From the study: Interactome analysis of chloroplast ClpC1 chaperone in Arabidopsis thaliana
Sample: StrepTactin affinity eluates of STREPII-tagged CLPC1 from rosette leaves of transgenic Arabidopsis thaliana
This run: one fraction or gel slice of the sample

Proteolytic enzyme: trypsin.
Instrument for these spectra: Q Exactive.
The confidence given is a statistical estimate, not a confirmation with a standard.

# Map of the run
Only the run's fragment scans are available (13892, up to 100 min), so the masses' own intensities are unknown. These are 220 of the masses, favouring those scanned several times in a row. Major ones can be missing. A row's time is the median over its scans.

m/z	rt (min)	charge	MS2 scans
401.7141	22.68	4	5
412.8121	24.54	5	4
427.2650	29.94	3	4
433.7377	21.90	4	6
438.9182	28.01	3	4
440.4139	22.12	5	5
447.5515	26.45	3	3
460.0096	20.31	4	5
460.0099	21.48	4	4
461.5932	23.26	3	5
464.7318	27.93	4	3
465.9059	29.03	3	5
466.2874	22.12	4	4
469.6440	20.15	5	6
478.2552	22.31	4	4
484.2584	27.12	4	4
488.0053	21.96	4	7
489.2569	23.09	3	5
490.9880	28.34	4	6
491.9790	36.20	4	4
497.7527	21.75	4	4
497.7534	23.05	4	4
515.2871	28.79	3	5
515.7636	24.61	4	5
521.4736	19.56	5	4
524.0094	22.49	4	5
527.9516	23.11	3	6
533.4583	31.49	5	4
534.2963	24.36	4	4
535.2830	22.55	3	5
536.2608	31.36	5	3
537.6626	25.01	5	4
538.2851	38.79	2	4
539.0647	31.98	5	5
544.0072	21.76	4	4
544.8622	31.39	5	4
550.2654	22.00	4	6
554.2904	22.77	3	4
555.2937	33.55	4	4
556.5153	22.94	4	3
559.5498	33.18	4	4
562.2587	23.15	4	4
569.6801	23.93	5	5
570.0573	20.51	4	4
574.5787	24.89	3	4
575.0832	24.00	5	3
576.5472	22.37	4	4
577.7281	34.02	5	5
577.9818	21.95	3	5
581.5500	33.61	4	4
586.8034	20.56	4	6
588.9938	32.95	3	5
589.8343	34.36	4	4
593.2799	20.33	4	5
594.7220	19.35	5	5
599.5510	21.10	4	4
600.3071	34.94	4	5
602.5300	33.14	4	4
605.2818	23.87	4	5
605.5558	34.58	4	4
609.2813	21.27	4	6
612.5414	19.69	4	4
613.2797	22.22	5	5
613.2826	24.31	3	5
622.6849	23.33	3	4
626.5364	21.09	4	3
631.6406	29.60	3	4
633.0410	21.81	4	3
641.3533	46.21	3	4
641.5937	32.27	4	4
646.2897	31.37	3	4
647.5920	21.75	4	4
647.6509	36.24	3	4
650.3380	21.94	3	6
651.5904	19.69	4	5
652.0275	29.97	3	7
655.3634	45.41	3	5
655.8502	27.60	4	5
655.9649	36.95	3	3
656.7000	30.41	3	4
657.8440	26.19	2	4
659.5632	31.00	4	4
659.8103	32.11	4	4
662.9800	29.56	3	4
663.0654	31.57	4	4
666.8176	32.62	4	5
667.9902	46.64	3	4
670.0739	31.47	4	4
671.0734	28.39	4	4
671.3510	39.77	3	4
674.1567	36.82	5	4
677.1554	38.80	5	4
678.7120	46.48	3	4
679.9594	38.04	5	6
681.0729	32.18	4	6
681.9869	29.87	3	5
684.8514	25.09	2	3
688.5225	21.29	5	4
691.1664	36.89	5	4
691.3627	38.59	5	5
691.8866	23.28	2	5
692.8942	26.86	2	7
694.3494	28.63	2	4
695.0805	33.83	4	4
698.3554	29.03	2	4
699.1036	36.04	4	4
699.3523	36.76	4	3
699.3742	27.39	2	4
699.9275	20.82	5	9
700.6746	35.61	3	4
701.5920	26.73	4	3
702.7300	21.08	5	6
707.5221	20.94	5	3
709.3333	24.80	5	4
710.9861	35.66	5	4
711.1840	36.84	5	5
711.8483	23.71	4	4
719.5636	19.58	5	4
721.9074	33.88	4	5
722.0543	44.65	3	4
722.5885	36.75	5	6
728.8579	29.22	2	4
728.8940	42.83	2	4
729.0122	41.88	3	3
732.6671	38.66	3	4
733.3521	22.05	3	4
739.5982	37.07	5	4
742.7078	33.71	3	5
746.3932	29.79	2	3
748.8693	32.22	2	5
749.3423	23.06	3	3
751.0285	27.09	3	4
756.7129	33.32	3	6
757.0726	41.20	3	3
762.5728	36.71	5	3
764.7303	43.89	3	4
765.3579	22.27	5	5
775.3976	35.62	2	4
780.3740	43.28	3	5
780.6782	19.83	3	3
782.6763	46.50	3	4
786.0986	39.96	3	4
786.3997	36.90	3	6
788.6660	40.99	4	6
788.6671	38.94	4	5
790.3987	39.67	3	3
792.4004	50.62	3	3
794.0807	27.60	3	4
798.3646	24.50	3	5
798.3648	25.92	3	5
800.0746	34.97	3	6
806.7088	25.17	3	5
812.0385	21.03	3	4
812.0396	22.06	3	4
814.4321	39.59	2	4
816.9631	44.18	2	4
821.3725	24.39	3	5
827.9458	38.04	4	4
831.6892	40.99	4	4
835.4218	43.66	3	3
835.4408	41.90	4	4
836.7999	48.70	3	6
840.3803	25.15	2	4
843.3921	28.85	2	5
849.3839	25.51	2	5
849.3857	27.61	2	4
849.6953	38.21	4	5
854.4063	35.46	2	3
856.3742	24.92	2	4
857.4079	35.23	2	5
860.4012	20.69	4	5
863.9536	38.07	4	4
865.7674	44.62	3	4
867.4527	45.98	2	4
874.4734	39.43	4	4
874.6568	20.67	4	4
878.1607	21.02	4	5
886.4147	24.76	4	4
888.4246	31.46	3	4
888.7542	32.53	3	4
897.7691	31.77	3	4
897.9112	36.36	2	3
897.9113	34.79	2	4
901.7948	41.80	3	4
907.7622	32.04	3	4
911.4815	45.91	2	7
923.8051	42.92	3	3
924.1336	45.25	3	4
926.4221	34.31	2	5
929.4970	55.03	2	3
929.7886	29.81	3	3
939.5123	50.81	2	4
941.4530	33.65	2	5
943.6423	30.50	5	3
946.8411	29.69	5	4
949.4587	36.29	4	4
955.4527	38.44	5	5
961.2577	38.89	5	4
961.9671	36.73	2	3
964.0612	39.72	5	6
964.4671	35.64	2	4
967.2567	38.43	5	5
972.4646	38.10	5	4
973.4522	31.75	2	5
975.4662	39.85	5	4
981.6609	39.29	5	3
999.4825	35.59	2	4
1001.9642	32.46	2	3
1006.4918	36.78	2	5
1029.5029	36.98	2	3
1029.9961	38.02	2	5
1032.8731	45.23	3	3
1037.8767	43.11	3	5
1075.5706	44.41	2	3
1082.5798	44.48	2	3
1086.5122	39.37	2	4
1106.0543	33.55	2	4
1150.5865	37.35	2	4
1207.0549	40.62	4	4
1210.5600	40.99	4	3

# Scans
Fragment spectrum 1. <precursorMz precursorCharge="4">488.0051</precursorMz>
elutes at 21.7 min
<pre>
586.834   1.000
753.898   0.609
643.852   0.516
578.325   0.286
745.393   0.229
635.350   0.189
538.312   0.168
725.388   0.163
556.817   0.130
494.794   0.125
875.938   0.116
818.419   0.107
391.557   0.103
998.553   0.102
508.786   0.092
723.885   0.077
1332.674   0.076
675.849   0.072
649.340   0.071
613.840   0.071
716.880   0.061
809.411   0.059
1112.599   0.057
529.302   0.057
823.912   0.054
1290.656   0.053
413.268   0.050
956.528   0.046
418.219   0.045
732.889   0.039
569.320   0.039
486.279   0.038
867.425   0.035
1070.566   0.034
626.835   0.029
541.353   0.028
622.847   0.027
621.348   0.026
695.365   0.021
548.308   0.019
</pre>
Candidate: VVDEGYNPSYGARPLRR (confidence 0.99)
Protein: Chaperone protein ClpC1, chloroplastic (CLPC1, Q9FI56)
Labelled peaks:
y4: 541.353
y7 2+: 413.268
y8 2+: 494.794
y9 2+: 538.312
y10 2+: 586.834
y10 3+: 391.557
y11 2+: 643.852
y12 2+: 725.388
y13 2+: 753.898
y14 2+: 818.419
y15 2+: 875.938
y8-NH3 2+: 486.279
y9-H2O 2+: 529.302
y10-NH3 2+: 578.325
y11-NH3 2+: 635.350
y12-NH3 2+: 716.880
y13-NH3 2+: 745.393
y14-H2O 2+: 809.411
y15-NH3 2+: 867.425

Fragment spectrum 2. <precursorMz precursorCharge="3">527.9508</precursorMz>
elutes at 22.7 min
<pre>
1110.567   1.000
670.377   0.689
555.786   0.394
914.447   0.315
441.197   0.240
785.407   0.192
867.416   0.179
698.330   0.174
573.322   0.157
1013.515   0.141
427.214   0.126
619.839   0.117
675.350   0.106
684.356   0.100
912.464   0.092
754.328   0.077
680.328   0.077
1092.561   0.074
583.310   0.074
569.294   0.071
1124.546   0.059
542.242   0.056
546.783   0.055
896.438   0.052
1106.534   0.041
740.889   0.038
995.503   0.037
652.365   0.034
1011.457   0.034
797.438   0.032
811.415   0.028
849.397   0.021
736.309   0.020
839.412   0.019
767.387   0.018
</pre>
Candidate: TIEKPVEDPSELPK (confidence 0.99)
Protein: Glutamine synthetase, chloroplastic/mitochondrial (GLN2, Q43127)
Labelled peaks:
y5: 573.322
y6: 670.377
y7: 785.407
y8: 914.447
y9: 1013.515
y10: 1110.567
y10 2+: 555.786
y11 2+: 619.839
y12 2+: 684.356
y13 2+: 740.889
b7: 797.438
b8: 912.464
y6-H2O: 652.365
y7-H2O: 767.387
y8-H2O: 896.438
y9-H2O: 995.503
y10-H2O: 1092.561
y10-H2O 2+: 546.783
y12-H2O 2+: 675.350
int(PVED): 441.197

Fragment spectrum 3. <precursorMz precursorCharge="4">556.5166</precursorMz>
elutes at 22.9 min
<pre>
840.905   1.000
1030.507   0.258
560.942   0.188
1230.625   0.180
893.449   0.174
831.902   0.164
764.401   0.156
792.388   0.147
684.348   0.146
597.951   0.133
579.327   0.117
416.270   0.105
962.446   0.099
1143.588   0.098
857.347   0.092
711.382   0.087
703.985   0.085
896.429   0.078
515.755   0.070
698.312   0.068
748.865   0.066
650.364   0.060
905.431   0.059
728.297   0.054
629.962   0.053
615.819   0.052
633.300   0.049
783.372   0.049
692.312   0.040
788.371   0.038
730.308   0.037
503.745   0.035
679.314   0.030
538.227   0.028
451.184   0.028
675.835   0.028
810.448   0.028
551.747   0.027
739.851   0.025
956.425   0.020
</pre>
Candidate: IGENEPSEHSIHENAYGLAR (confidence 0.99)
Protein: Fructose-bisphosphate aldolase 8, cytosolic (FBA8, Q9LF98)
Labelled peaks:
y4: 416.270
y5: 579.327
y6: 650.364
y7: 764.401
y8: 893.449
y9: 1030.507
y9 2+: 515.755
y10: 1143.588
y11: 1230.625
y11 2+: 615.819
y12 2+: 684.348
y13 2+: 748.865
y14 2+: 792.388
y15 2+: 840.905
y15 3+: 560.942
y16 2+: 905.431
y17 2+: 962.446
y19 3+: 703.985
y12-NH3 2+: 675.835
y13-H2O 2+: 739.851
y14-H2O 2+: 783.372
y15-H2O 2+: 831.902
y16-H2O 2+: 896.429
int(PSEHS): 538.227

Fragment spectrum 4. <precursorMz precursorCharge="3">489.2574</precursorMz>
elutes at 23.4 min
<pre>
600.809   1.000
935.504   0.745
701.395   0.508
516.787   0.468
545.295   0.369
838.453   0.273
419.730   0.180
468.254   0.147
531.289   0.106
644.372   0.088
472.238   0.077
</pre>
Candidate: TFQGPPHGIQVER (confidence 0.99)
Protein: Ribulose bisphosphate carboxylase large chain (rbcL, O03042)
Labelled peaks:
y4: 531.289
y5: 644.372
y6: 701.395
y7: 838.453
y7 2+: 419.730
y8: 935.504
y8 2+: 468.254
y9 2+: 516.787
y10 2+: 545.295
y11-NH3 2+: 600.809

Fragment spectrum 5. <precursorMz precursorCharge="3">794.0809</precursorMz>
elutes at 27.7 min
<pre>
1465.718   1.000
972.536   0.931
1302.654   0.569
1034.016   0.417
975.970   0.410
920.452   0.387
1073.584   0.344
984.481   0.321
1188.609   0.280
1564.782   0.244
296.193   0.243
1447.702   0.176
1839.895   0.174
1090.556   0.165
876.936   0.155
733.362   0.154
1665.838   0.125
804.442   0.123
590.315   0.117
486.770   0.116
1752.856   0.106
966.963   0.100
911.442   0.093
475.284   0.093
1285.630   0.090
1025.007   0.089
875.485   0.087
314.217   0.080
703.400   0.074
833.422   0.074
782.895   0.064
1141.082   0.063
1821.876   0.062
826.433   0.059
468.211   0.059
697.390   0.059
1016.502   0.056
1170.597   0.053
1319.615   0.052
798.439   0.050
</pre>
Candidate: VTIVQSSTVYNDTPATIDKAEK (confidence 0.80) or VTIVQSSTVYNDTPATLDKAEK (confidence 0.15)
Protein: Nitrilase 1 (NIT1, P32961) (or a close relative)
Labelled peaks for the first candidate:
y4: 475.284
y5: 590.315
y6: 703.400
y7: 804.442
y8: 875.485
y9: 972.536
y9 2+: 486.770
y10: 1073.584
y11: 1188.609
y12: 1302.654
y13: 1465.718
y13 2+: 733.362
y14: 1564.782
y14 2+: 782.895
y15: 1665.838
y15 2+: 833.422
y16: 1752.856
y16 2+: 876.936
y17: 1839.895
y17 2+: 920.452
y18 2+: 984.481
y19 2+: 1034.016
y20 2+: 1090.556
y21 2+: 1141.082
y11-H2O: 1170.597
y12-NH3: 1285.630
y13-H2O: 1447.702
y17-H2O: 1821.876
y17-H2O 2+: 911.442
y18-NH3 2+: 975.970
y19-H2O 2+: 1025.007
b7-H2O: 697.390
b8-H2O: 798.439

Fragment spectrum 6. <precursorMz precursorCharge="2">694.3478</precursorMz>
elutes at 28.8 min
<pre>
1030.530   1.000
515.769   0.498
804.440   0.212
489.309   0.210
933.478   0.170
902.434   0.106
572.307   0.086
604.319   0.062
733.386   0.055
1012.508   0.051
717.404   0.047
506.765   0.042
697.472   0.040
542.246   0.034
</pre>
Candidate: DELPESIDWRK (confidence 0.99)
Protein: Cysteine proteinase RD21A (RD21A, P43297)
Labelled peaks:
y4: 604.319
y5: 717.404
y6: 804.440
y7: 933.478
y8: 1030.530
y8 2+: 515.769
y9 2+: 572.307
y8-H2O 2+: 506.765
int(PESID): 542.246

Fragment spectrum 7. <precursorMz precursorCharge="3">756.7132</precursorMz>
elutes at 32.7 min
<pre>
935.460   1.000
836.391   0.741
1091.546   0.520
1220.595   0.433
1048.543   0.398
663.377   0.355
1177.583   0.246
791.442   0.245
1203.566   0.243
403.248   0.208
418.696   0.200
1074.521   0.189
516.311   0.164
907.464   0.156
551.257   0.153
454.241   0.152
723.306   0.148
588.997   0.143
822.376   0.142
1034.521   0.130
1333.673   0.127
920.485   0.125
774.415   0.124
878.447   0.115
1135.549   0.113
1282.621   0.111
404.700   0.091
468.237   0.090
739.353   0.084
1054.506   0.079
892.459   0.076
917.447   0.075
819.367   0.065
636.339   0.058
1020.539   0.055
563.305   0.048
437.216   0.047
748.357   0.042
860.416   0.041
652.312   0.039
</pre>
Candidate: LHHLHHC(cam)RENQC(cam)TSVLVK (confidence 0.55) or other (confidence 0.45)
Protein: hypothetical protein (AT9943_LOCUS14510, A0A7G2EU65), if the peptide is right
Labelled peaks:
y9: 1048.543
y10: 1177.583
y11: 1333.673
b7: 935.460
b8: 1091.546
b9: 1220.595
b7-H2O: 917.447
b8-NH3: 1074.521
b9-NH3: 1203.566

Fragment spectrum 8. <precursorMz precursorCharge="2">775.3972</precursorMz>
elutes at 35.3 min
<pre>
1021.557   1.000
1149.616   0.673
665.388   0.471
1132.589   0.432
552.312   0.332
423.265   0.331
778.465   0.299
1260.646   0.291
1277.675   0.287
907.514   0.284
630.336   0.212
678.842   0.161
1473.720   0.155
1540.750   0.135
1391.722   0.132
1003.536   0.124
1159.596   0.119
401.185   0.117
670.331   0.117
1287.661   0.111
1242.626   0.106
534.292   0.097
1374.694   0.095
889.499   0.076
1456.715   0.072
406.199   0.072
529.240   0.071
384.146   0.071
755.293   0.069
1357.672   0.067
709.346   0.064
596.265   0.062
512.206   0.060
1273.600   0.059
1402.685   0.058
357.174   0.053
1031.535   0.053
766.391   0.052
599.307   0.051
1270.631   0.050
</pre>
Candidate: SANQQNEILEYLK (confidence 0.99)
Protein: At1g63610 (F24D7.19, Q9CAC8)
Labelled peaks:
y3: 423.265
y4: 552.312
y5: 665.388
y6: 778.465
y7: 907.514
y8: 1021.557
y9: 1149.616
y10: 1277.675
y11: 1391.722
b4: 401.185
b5: 529.240
y4-H2O: 534.292
y7-H2O: 889.499
y8-H2O: 1003.536
y9-NH3: 1132.589
y10-NH3: 1260.646
y10-H2O 2+: 630.336
y11-NH3: 1374.694
b4-NH3: 384.146
b5-NH3: 512.206
b7-NH3: 755.293
precursor-H2O 2+: 766.391
int(LEY): 406.199

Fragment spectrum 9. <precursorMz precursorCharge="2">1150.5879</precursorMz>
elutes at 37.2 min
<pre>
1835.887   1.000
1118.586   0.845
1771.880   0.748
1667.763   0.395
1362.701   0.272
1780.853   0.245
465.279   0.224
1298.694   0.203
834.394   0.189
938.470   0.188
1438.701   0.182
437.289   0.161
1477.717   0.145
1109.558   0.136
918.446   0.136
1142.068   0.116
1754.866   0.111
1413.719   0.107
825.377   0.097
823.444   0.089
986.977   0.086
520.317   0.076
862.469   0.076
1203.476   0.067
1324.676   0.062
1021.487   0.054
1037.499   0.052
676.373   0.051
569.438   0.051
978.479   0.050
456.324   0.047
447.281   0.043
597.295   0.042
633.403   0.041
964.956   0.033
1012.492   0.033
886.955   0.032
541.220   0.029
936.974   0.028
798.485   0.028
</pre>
Candidate: IITHPNFN(deam)GNTLDNDIM(ox)LIK (confidence 0.99)
Protein: Trypsin (P00761, Sus scrofa), a common contaminant
Labelled peaks:
y4: 520.317
y5: 633.403
y7: 862.469
y12: 1362.701
y13: 1477.717
y16: 1835.887
y16 2+: 918.446
y17 2+: 986.977
y18 2+: 1037.499
b4: 465.279
b6: 676.373
b7: 823.444
b8: 938.470
b13: 1438.701
b15: 1667.763
b15 2+: 834.394
b16: 1780.853
y12-CH4SO: 1298.694
y13-CH4SO: 1413.719
y16-CH4SO: 1771.880
b9-NH3: 978.479
b15-H2O 2+: 825.377
b18-NH3 2+: 1012.492
a4: 437.289
precursor-CH4SO 2+: 1118.586
precursor-NH3 2+: 1142.068

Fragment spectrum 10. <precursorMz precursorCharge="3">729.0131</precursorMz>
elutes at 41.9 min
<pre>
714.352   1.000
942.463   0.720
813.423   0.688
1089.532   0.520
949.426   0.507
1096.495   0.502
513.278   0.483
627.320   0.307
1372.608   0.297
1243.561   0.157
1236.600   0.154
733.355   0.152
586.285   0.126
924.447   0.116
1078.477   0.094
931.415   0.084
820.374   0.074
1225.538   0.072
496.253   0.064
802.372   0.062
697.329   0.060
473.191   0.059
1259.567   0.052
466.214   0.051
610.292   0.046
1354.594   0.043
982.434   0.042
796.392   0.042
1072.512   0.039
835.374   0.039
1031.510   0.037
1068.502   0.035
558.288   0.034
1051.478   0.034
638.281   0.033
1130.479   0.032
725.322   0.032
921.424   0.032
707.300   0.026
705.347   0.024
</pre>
Candidate: NKDDIFSEFFEVSNPSGPR (confidence 0.98)
Protein: At2g20550 (At2g20550, Q9SIL4)
Labelled peaks:
y5: 513.278
y6: 627.320
y7: 714.352
y8: 813.423
y9: 942.463
y10: 1089.532
y11: 1236.600
b5: 586.285
b6: 733.355
b8: 949.426
b9: 1096.495
b10: 1243.561
b11: 1372.608
y5-NH3: 496.253
y6-NH3: 610.292
y7-NH3: 697.329
y8-NH3: 796.392
y9-H2O: 924.447
y10-NH3: 1072.512
b7-H2O: 802.372
b8-H2O: 931.415
b8-H2O 2+: 466.214
b9-H2O: 1078.477
b11-H2O: 1354.594
a5: 558.288
a9: 1068.502

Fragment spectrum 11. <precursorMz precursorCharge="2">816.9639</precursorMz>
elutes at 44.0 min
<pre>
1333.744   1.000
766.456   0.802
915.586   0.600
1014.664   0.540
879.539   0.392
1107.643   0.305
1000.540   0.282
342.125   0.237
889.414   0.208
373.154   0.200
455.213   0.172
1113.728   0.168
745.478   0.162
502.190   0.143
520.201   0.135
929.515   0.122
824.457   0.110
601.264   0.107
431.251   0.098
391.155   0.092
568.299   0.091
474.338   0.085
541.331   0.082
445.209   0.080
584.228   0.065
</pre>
Candidate: EFNEVVGITGLILTK (confidence 0.90)
Protein: Cell division protein FtsY homolog, chloroplastic (CPFTSY, O80842)
Labelled peaks:
y7: 745.478
y9: 915.586
y10: 1014.664
y11: 1113.728
b3: 391.155
b4: 520.201
b3-H2O: 373.154
b4-H2O: 502.190
b5-H2O: 601.264

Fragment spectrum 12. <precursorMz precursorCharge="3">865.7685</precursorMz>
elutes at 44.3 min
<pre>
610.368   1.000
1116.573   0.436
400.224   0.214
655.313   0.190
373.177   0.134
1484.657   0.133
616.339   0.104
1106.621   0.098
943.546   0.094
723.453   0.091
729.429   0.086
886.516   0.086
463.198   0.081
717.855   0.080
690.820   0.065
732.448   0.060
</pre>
Candidate: WVDKIYELM(ox)DAVDDYIPIPQR (confidence 0.90)
Protein: Elongation factor Tu, chloroplastic (TUFA, P17745)
Labelled peaks:
y5: 610.368
y6: 723.453
y7: 886.516
y9: 1116.573
b10 2+: 655.313

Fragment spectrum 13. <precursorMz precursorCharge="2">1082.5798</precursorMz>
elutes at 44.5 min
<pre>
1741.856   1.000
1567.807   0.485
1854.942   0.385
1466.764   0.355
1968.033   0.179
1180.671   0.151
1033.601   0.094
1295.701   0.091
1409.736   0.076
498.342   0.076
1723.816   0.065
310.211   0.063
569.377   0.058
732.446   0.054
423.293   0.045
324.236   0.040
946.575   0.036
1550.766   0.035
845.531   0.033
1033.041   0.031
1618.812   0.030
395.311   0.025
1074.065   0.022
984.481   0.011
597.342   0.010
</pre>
Candidate: VPIIC(pam)TGNDFSTLYAPLIR (confidence 0.90)
Protein: Ribulose bisphosphate carboxylase/oxygenase activase, chloroplastic (RCA, P10896)
Labelled peaks:
y4: 498.342
y5: 569.377
y6: 732.446
y7: 845.531
y8: 946.575
y9: 1033.601
y10: 1180.671
y11: 1295.701
y12: 1409.736
y13: 1466.764
y14: 1567.807
y15: 1741.856
y16: 1854.942
y17: 1968.033
y18 2+: 1033.041
b3: 310.211
b4: 423.293
b5: 597.342
b9: 984.481
y14-NH3: 1550.766
precursor-NH3 2+: 1074.065

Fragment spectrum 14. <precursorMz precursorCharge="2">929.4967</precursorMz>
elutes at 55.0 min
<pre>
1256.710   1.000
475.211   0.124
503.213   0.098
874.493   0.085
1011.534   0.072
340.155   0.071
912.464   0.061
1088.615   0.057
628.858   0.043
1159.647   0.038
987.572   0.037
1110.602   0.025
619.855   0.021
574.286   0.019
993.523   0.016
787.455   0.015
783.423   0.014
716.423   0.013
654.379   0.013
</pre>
Candidate: (pyro)-QLDYVPATISALEEVVK (confidence 0.99)
Protein: Glycolate oxidase 1 (GLO1, Q9LRR9) (or a close relative)
Labelled peaks:
y6: 716.423
y7: 787.455
y8: 874.493
y9: 987.572
y10: 1088.615
y11: 1159.647
y12: 1256.710
y12 2+: 628.858
b3: 340.155
b4: 503.213
y12-H2O 2+: 619.855

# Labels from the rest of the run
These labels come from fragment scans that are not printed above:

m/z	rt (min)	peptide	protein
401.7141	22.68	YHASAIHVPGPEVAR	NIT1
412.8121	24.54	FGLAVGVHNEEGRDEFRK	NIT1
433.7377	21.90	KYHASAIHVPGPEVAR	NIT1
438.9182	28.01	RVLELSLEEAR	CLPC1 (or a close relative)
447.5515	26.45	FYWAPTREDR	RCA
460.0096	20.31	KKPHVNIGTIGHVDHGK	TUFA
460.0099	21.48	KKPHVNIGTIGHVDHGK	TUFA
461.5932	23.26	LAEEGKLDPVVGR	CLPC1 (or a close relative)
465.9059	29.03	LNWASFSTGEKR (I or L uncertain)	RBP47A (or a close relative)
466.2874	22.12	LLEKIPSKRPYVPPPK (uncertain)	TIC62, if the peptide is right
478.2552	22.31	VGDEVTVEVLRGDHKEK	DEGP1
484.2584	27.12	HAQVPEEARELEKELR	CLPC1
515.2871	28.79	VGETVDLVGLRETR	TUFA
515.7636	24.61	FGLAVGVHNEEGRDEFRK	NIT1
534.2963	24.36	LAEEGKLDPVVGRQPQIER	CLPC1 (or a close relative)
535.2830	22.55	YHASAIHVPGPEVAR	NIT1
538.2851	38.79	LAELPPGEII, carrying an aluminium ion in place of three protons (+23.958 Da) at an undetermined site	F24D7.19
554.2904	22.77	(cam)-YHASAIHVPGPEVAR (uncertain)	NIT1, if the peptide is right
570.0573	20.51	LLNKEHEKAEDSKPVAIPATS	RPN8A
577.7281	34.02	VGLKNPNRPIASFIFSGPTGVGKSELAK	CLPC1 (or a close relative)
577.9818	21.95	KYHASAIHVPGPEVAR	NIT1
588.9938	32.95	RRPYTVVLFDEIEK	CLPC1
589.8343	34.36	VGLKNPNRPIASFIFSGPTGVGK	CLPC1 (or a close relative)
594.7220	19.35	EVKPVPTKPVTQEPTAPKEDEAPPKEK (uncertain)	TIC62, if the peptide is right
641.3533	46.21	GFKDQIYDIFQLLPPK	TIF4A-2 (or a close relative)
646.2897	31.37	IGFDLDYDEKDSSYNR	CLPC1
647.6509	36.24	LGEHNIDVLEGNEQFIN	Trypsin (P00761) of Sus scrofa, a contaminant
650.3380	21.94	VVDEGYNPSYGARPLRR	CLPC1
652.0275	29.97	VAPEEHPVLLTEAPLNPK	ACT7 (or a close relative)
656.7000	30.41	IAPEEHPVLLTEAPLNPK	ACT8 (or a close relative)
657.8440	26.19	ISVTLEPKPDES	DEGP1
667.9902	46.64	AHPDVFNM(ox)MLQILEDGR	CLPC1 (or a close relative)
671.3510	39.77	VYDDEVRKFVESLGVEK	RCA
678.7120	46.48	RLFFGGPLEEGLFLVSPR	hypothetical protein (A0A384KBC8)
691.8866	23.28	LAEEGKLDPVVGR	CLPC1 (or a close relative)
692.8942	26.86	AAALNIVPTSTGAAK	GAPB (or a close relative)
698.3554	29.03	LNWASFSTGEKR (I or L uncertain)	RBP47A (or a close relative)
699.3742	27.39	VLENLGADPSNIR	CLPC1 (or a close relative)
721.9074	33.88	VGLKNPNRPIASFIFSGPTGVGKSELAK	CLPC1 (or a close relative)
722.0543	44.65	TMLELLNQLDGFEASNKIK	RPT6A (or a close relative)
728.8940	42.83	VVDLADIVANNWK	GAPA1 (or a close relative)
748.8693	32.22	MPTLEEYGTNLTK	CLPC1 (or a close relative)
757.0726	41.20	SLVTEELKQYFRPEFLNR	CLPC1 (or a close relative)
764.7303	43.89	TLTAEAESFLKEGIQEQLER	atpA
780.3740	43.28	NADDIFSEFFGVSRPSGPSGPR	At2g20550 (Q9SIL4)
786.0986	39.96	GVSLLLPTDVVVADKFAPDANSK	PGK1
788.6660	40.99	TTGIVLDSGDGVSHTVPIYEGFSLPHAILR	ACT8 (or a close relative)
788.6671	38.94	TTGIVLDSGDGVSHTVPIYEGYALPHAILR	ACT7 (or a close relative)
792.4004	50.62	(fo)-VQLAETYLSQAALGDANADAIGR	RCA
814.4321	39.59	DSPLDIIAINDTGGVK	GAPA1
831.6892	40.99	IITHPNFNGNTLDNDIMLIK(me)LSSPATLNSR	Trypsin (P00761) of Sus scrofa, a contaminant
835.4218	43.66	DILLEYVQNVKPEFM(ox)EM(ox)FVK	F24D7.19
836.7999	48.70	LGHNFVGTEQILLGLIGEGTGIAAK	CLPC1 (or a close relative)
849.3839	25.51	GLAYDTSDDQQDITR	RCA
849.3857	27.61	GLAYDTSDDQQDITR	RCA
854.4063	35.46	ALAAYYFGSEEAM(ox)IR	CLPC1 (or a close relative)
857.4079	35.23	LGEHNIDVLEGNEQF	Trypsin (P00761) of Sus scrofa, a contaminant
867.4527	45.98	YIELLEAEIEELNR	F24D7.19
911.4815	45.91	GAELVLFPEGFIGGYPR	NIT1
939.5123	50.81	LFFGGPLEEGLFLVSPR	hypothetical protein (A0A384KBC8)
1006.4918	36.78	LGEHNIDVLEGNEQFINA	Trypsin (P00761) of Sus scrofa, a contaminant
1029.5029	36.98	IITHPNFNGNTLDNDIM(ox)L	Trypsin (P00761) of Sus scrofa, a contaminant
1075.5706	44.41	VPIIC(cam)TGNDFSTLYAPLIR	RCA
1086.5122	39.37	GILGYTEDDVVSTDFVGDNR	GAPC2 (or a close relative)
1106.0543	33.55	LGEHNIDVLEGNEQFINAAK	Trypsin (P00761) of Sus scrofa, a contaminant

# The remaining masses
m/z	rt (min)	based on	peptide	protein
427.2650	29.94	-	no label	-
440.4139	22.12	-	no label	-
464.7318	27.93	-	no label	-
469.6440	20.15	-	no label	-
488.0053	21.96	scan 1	VVDEGYNPSYGARPLRR	CLPC1
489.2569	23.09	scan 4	TFQGPPHGIQVER	rbcL
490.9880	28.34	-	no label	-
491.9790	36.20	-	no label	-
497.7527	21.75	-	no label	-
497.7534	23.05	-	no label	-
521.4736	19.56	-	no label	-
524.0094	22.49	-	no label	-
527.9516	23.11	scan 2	TIEKPVEDPSELPK	GLN2
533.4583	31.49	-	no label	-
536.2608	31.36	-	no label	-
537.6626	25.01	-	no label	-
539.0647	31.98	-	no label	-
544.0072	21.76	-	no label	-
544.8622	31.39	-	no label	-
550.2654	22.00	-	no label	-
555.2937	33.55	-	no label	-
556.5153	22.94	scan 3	IGENEPSEHSIHENAYGLAR	FBA8
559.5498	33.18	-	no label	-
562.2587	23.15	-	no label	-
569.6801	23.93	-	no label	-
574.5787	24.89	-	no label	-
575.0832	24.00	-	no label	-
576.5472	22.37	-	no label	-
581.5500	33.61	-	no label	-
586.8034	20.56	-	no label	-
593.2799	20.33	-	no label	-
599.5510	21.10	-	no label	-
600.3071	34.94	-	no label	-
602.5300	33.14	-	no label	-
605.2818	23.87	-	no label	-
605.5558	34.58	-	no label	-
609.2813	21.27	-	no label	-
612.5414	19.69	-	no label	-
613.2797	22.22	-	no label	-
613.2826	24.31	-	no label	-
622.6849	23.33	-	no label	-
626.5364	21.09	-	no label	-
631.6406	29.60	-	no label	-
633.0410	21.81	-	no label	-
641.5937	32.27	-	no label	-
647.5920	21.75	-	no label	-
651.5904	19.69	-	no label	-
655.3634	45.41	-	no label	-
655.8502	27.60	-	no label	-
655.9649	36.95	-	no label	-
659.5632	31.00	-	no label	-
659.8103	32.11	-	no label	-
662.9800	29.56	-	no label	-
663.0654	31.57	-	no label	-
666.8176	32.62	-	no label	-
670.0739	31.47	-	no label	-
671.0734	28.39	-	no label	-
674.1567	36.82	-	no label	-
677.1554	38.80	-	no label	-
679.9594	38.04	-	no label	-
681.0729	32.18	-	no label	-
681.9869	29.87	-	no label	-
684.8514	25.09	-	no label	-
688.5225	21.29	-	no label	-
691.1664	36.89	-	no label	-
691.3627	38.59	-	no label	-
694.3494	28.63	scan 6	DELPESIDWRK	RD21A
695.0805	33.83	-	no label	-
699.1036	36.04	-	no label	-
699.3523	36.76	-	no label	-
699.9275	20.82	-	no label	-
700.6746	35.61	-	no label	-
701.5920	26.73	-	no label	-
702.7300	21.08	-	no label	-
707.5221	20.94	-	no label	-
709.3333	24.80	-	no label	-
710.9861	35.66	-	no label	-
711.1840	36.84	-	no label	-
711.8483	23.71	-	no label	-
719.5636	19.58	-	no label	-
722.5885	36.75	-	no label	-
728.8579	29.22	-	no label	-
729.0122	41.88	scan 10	NKDDIFSEFFEVSNPSGPR	At2g20550 (Q9SIL4)
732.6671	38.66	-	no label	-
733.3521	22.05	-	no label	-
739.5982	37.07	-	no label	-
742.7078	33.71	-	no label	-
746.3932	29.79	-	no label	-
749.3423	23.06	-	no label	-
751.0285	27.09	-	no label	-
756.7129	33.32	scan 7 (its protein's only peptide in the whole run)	LHHLHHC(cam)RENQC(cam)TSVLVK (uncertain)	hypothetical protein (A0A7G2EU65), if the peptide is right (rests on one peptide)
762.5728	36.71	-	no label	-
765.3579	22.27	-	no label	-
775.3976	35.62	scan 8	SANQQNEILEYLK	F24D7.19
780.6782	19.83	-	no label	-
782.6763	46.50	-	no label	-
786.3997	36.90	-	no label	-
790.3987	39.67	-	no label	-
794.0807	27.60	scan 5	VTIVQSSTVYNDTPATIDKAEK (I or L uncertain)	NIT1 (or a close relative)
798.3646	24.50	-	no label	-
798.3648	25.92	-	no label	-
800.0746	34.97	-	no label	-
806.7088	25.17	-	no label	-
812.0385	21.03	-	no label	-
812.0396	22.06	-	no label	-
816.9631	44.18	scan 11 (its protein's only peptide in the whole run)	EFNEVVGITGLILTK	CPFTSY (rests on one peptide)
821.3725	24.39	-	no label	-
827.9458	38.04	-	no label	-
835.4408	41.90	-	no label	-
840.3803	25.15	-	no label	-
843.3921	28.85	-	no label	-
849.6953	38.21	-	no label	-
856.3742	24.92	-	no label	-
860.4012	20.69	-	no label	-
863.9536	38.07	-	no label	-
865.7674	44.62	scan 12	WVDKIYELM(ox)DAVDDYIPIPQR	TUFA
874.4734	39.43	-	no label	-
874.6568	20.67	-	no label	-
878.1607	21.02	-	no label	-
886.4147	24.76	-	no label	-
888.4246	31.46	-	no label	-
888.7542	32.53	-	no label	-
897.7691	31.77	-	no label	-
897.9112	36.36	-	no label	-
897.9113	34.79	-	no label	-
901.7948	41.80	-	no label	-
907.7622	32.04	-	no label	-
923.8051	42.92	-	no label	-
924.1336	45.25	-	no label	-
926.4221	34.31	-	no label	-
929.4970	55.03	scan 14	(pyro)-QLDYVPATISALEEVVK	GLO1 (or a close relative)
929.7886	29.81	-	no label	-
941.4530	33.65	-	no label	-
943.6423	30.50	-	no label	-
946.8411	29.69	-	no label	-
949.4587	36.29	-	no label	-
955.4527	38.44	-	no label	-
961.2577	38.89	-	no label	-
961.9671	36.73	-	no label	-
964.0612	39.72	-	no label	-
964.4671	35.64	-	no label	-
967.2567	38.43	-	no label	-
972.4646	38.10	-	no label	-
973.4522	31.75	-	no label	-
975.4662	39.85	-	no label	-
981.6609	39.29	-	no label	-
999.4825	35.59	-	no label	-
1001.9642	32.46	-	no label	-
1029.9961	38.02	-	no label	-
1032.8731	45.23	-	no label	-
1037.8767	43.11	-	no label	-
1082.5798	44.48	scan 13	VPIIC(pam)TGNDFSTLYAPLIR	RCA
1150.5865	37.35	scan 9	IITHPNFN(deam)GNTLDNDIM(ox)LIK	Trypsin (P00761) of Sus scrofa, a contaminant
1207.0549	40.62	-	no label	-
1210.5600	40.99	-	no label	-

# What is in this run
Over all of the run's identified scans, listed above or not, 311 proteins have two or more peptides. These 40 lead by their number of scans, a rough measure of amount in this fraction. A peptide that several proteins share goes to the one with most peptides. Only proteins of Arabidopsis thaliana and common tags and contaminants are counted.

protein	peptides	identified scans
Chaperone protein ClpC1, chloroplastic (CLPC1, Q9FI56)	87	512
Trypsin (P00761, Sus scrofa), a common contaminant	26	192
Ribulose bisphosphate carboxylase/oxygenase activase, chloroplastic (RCA, P10896)	30	120
Elongation factor Tu, chloroplastic (TUFA, P17745)	28	107
Nitrilase 1 (NIT1, P32961)	20	105
At1g63610 (F24D7.19, Q9CAC8)	20	60
ATP synthase subunit alpha, chloroplastic (atpA, P56757)	25	58
Glutamine synthetase, chloroplastic/mitochondrial (GLN2, Q43127)	16	58
Polyadenylate-binding protein RBP47A (RBP47A, F4I3B3)	11	56
At2g20550 (At2g20550, Q9SIL4)	14	50
Protease Do-like 1, chloroplastic (DEGP1, O22609)	18	49
Glyceraldehyde-3-phosphate dehydrogenase GAPB, chloroplastic (GAPB, P25857)	19	46
Actin-7 (ACT7, P53492)	10	45
Glyceraldehyde-3-phosphate dehydrogenase GAPA1, chloroplastic (GAPA1, P25856)	18	41
Glyceraldehyde-3-phosphate dehydrogenase GAPC2, cytosolic (GAPC2, Q9FX54)	17	39
Actin-8 (ACT8, Q96293) (or a close relative)	13	39
Probable inactive shikimate kinase like 2, chloroplastic (SKL2, O82290)	21	36
Phosphoglycerate kinase 1, chloroplastic (PGK1, Q9LD57)	17	36
S-adenosylmethionine synthase 4 (METK4, Q9LUT2)	16	35
Phosphoribulokinase, chloroplastic (At1g32060, P25697)	14	33
Elongation factor 1-alpha 1 (A1, P0DH99)	12	32
Ribulose bisphosphate carboxylase large chain (rbcL, O03042)	17	31
Chaperone protein dnaJ A6, chloroplastic (DJA6, Q9SJZ7)	13	26
Elongation factor Tu, mitochondrial (TUFA, Q9ZT91)	12	26
Small ribosomal subunit protein bS1c (RPS1, Q93VC7)	14	23
NAD(P)H-quinone oxidoreductase subunit H, chloroplastic (ndhH, P56753)	13	23
Tubulin alpha-2 chain (TUBA2, B9DGT7)	12	23
Flocculation protein (DUF1296) (At3g07660, Q0WUY5)	10	22
Fructose-bisphosphate aldolase 2, chloroplastic (FBA2, Q944G9)	12	21
Fructose-bisphosphate aldolase 8, cytosolic (FBA8, Q9LF98)	9	21
Glycolate oxidase 1 (GLO1, Q9LRR9)	10	20
ATP synthase subunit beta, chloroplastic (atpB, P19366)	10	20
Transketolase-1, chloroplastic (TKL-1, Q8RWV0)	14	19
GDSL esterase/lipase ESM1 (ESM1, Q9LJG3)	9	18
Protein ASPARTIC PROTEASE IN GUARD CELL 1 (ASPG1, Q9LS40)	8	18
F14M2.10 protein (F14M2.10, Q9LQ30)	7	18
Leucine-rich repeat (LRR) family protein (At3g20820, Q9LT39)	10	17
Chloroplast stem-loop binding protein of 41 kDa b, chloroplastic (CSP41B, Q9SA52)	7	17
Tubulin beta-4 chain (TUBB4, P24636)	10	16
5-methyltetrahydropteroyltriglutamate--homocysteine methyltransferase 1 (MS1, O50008)	10	16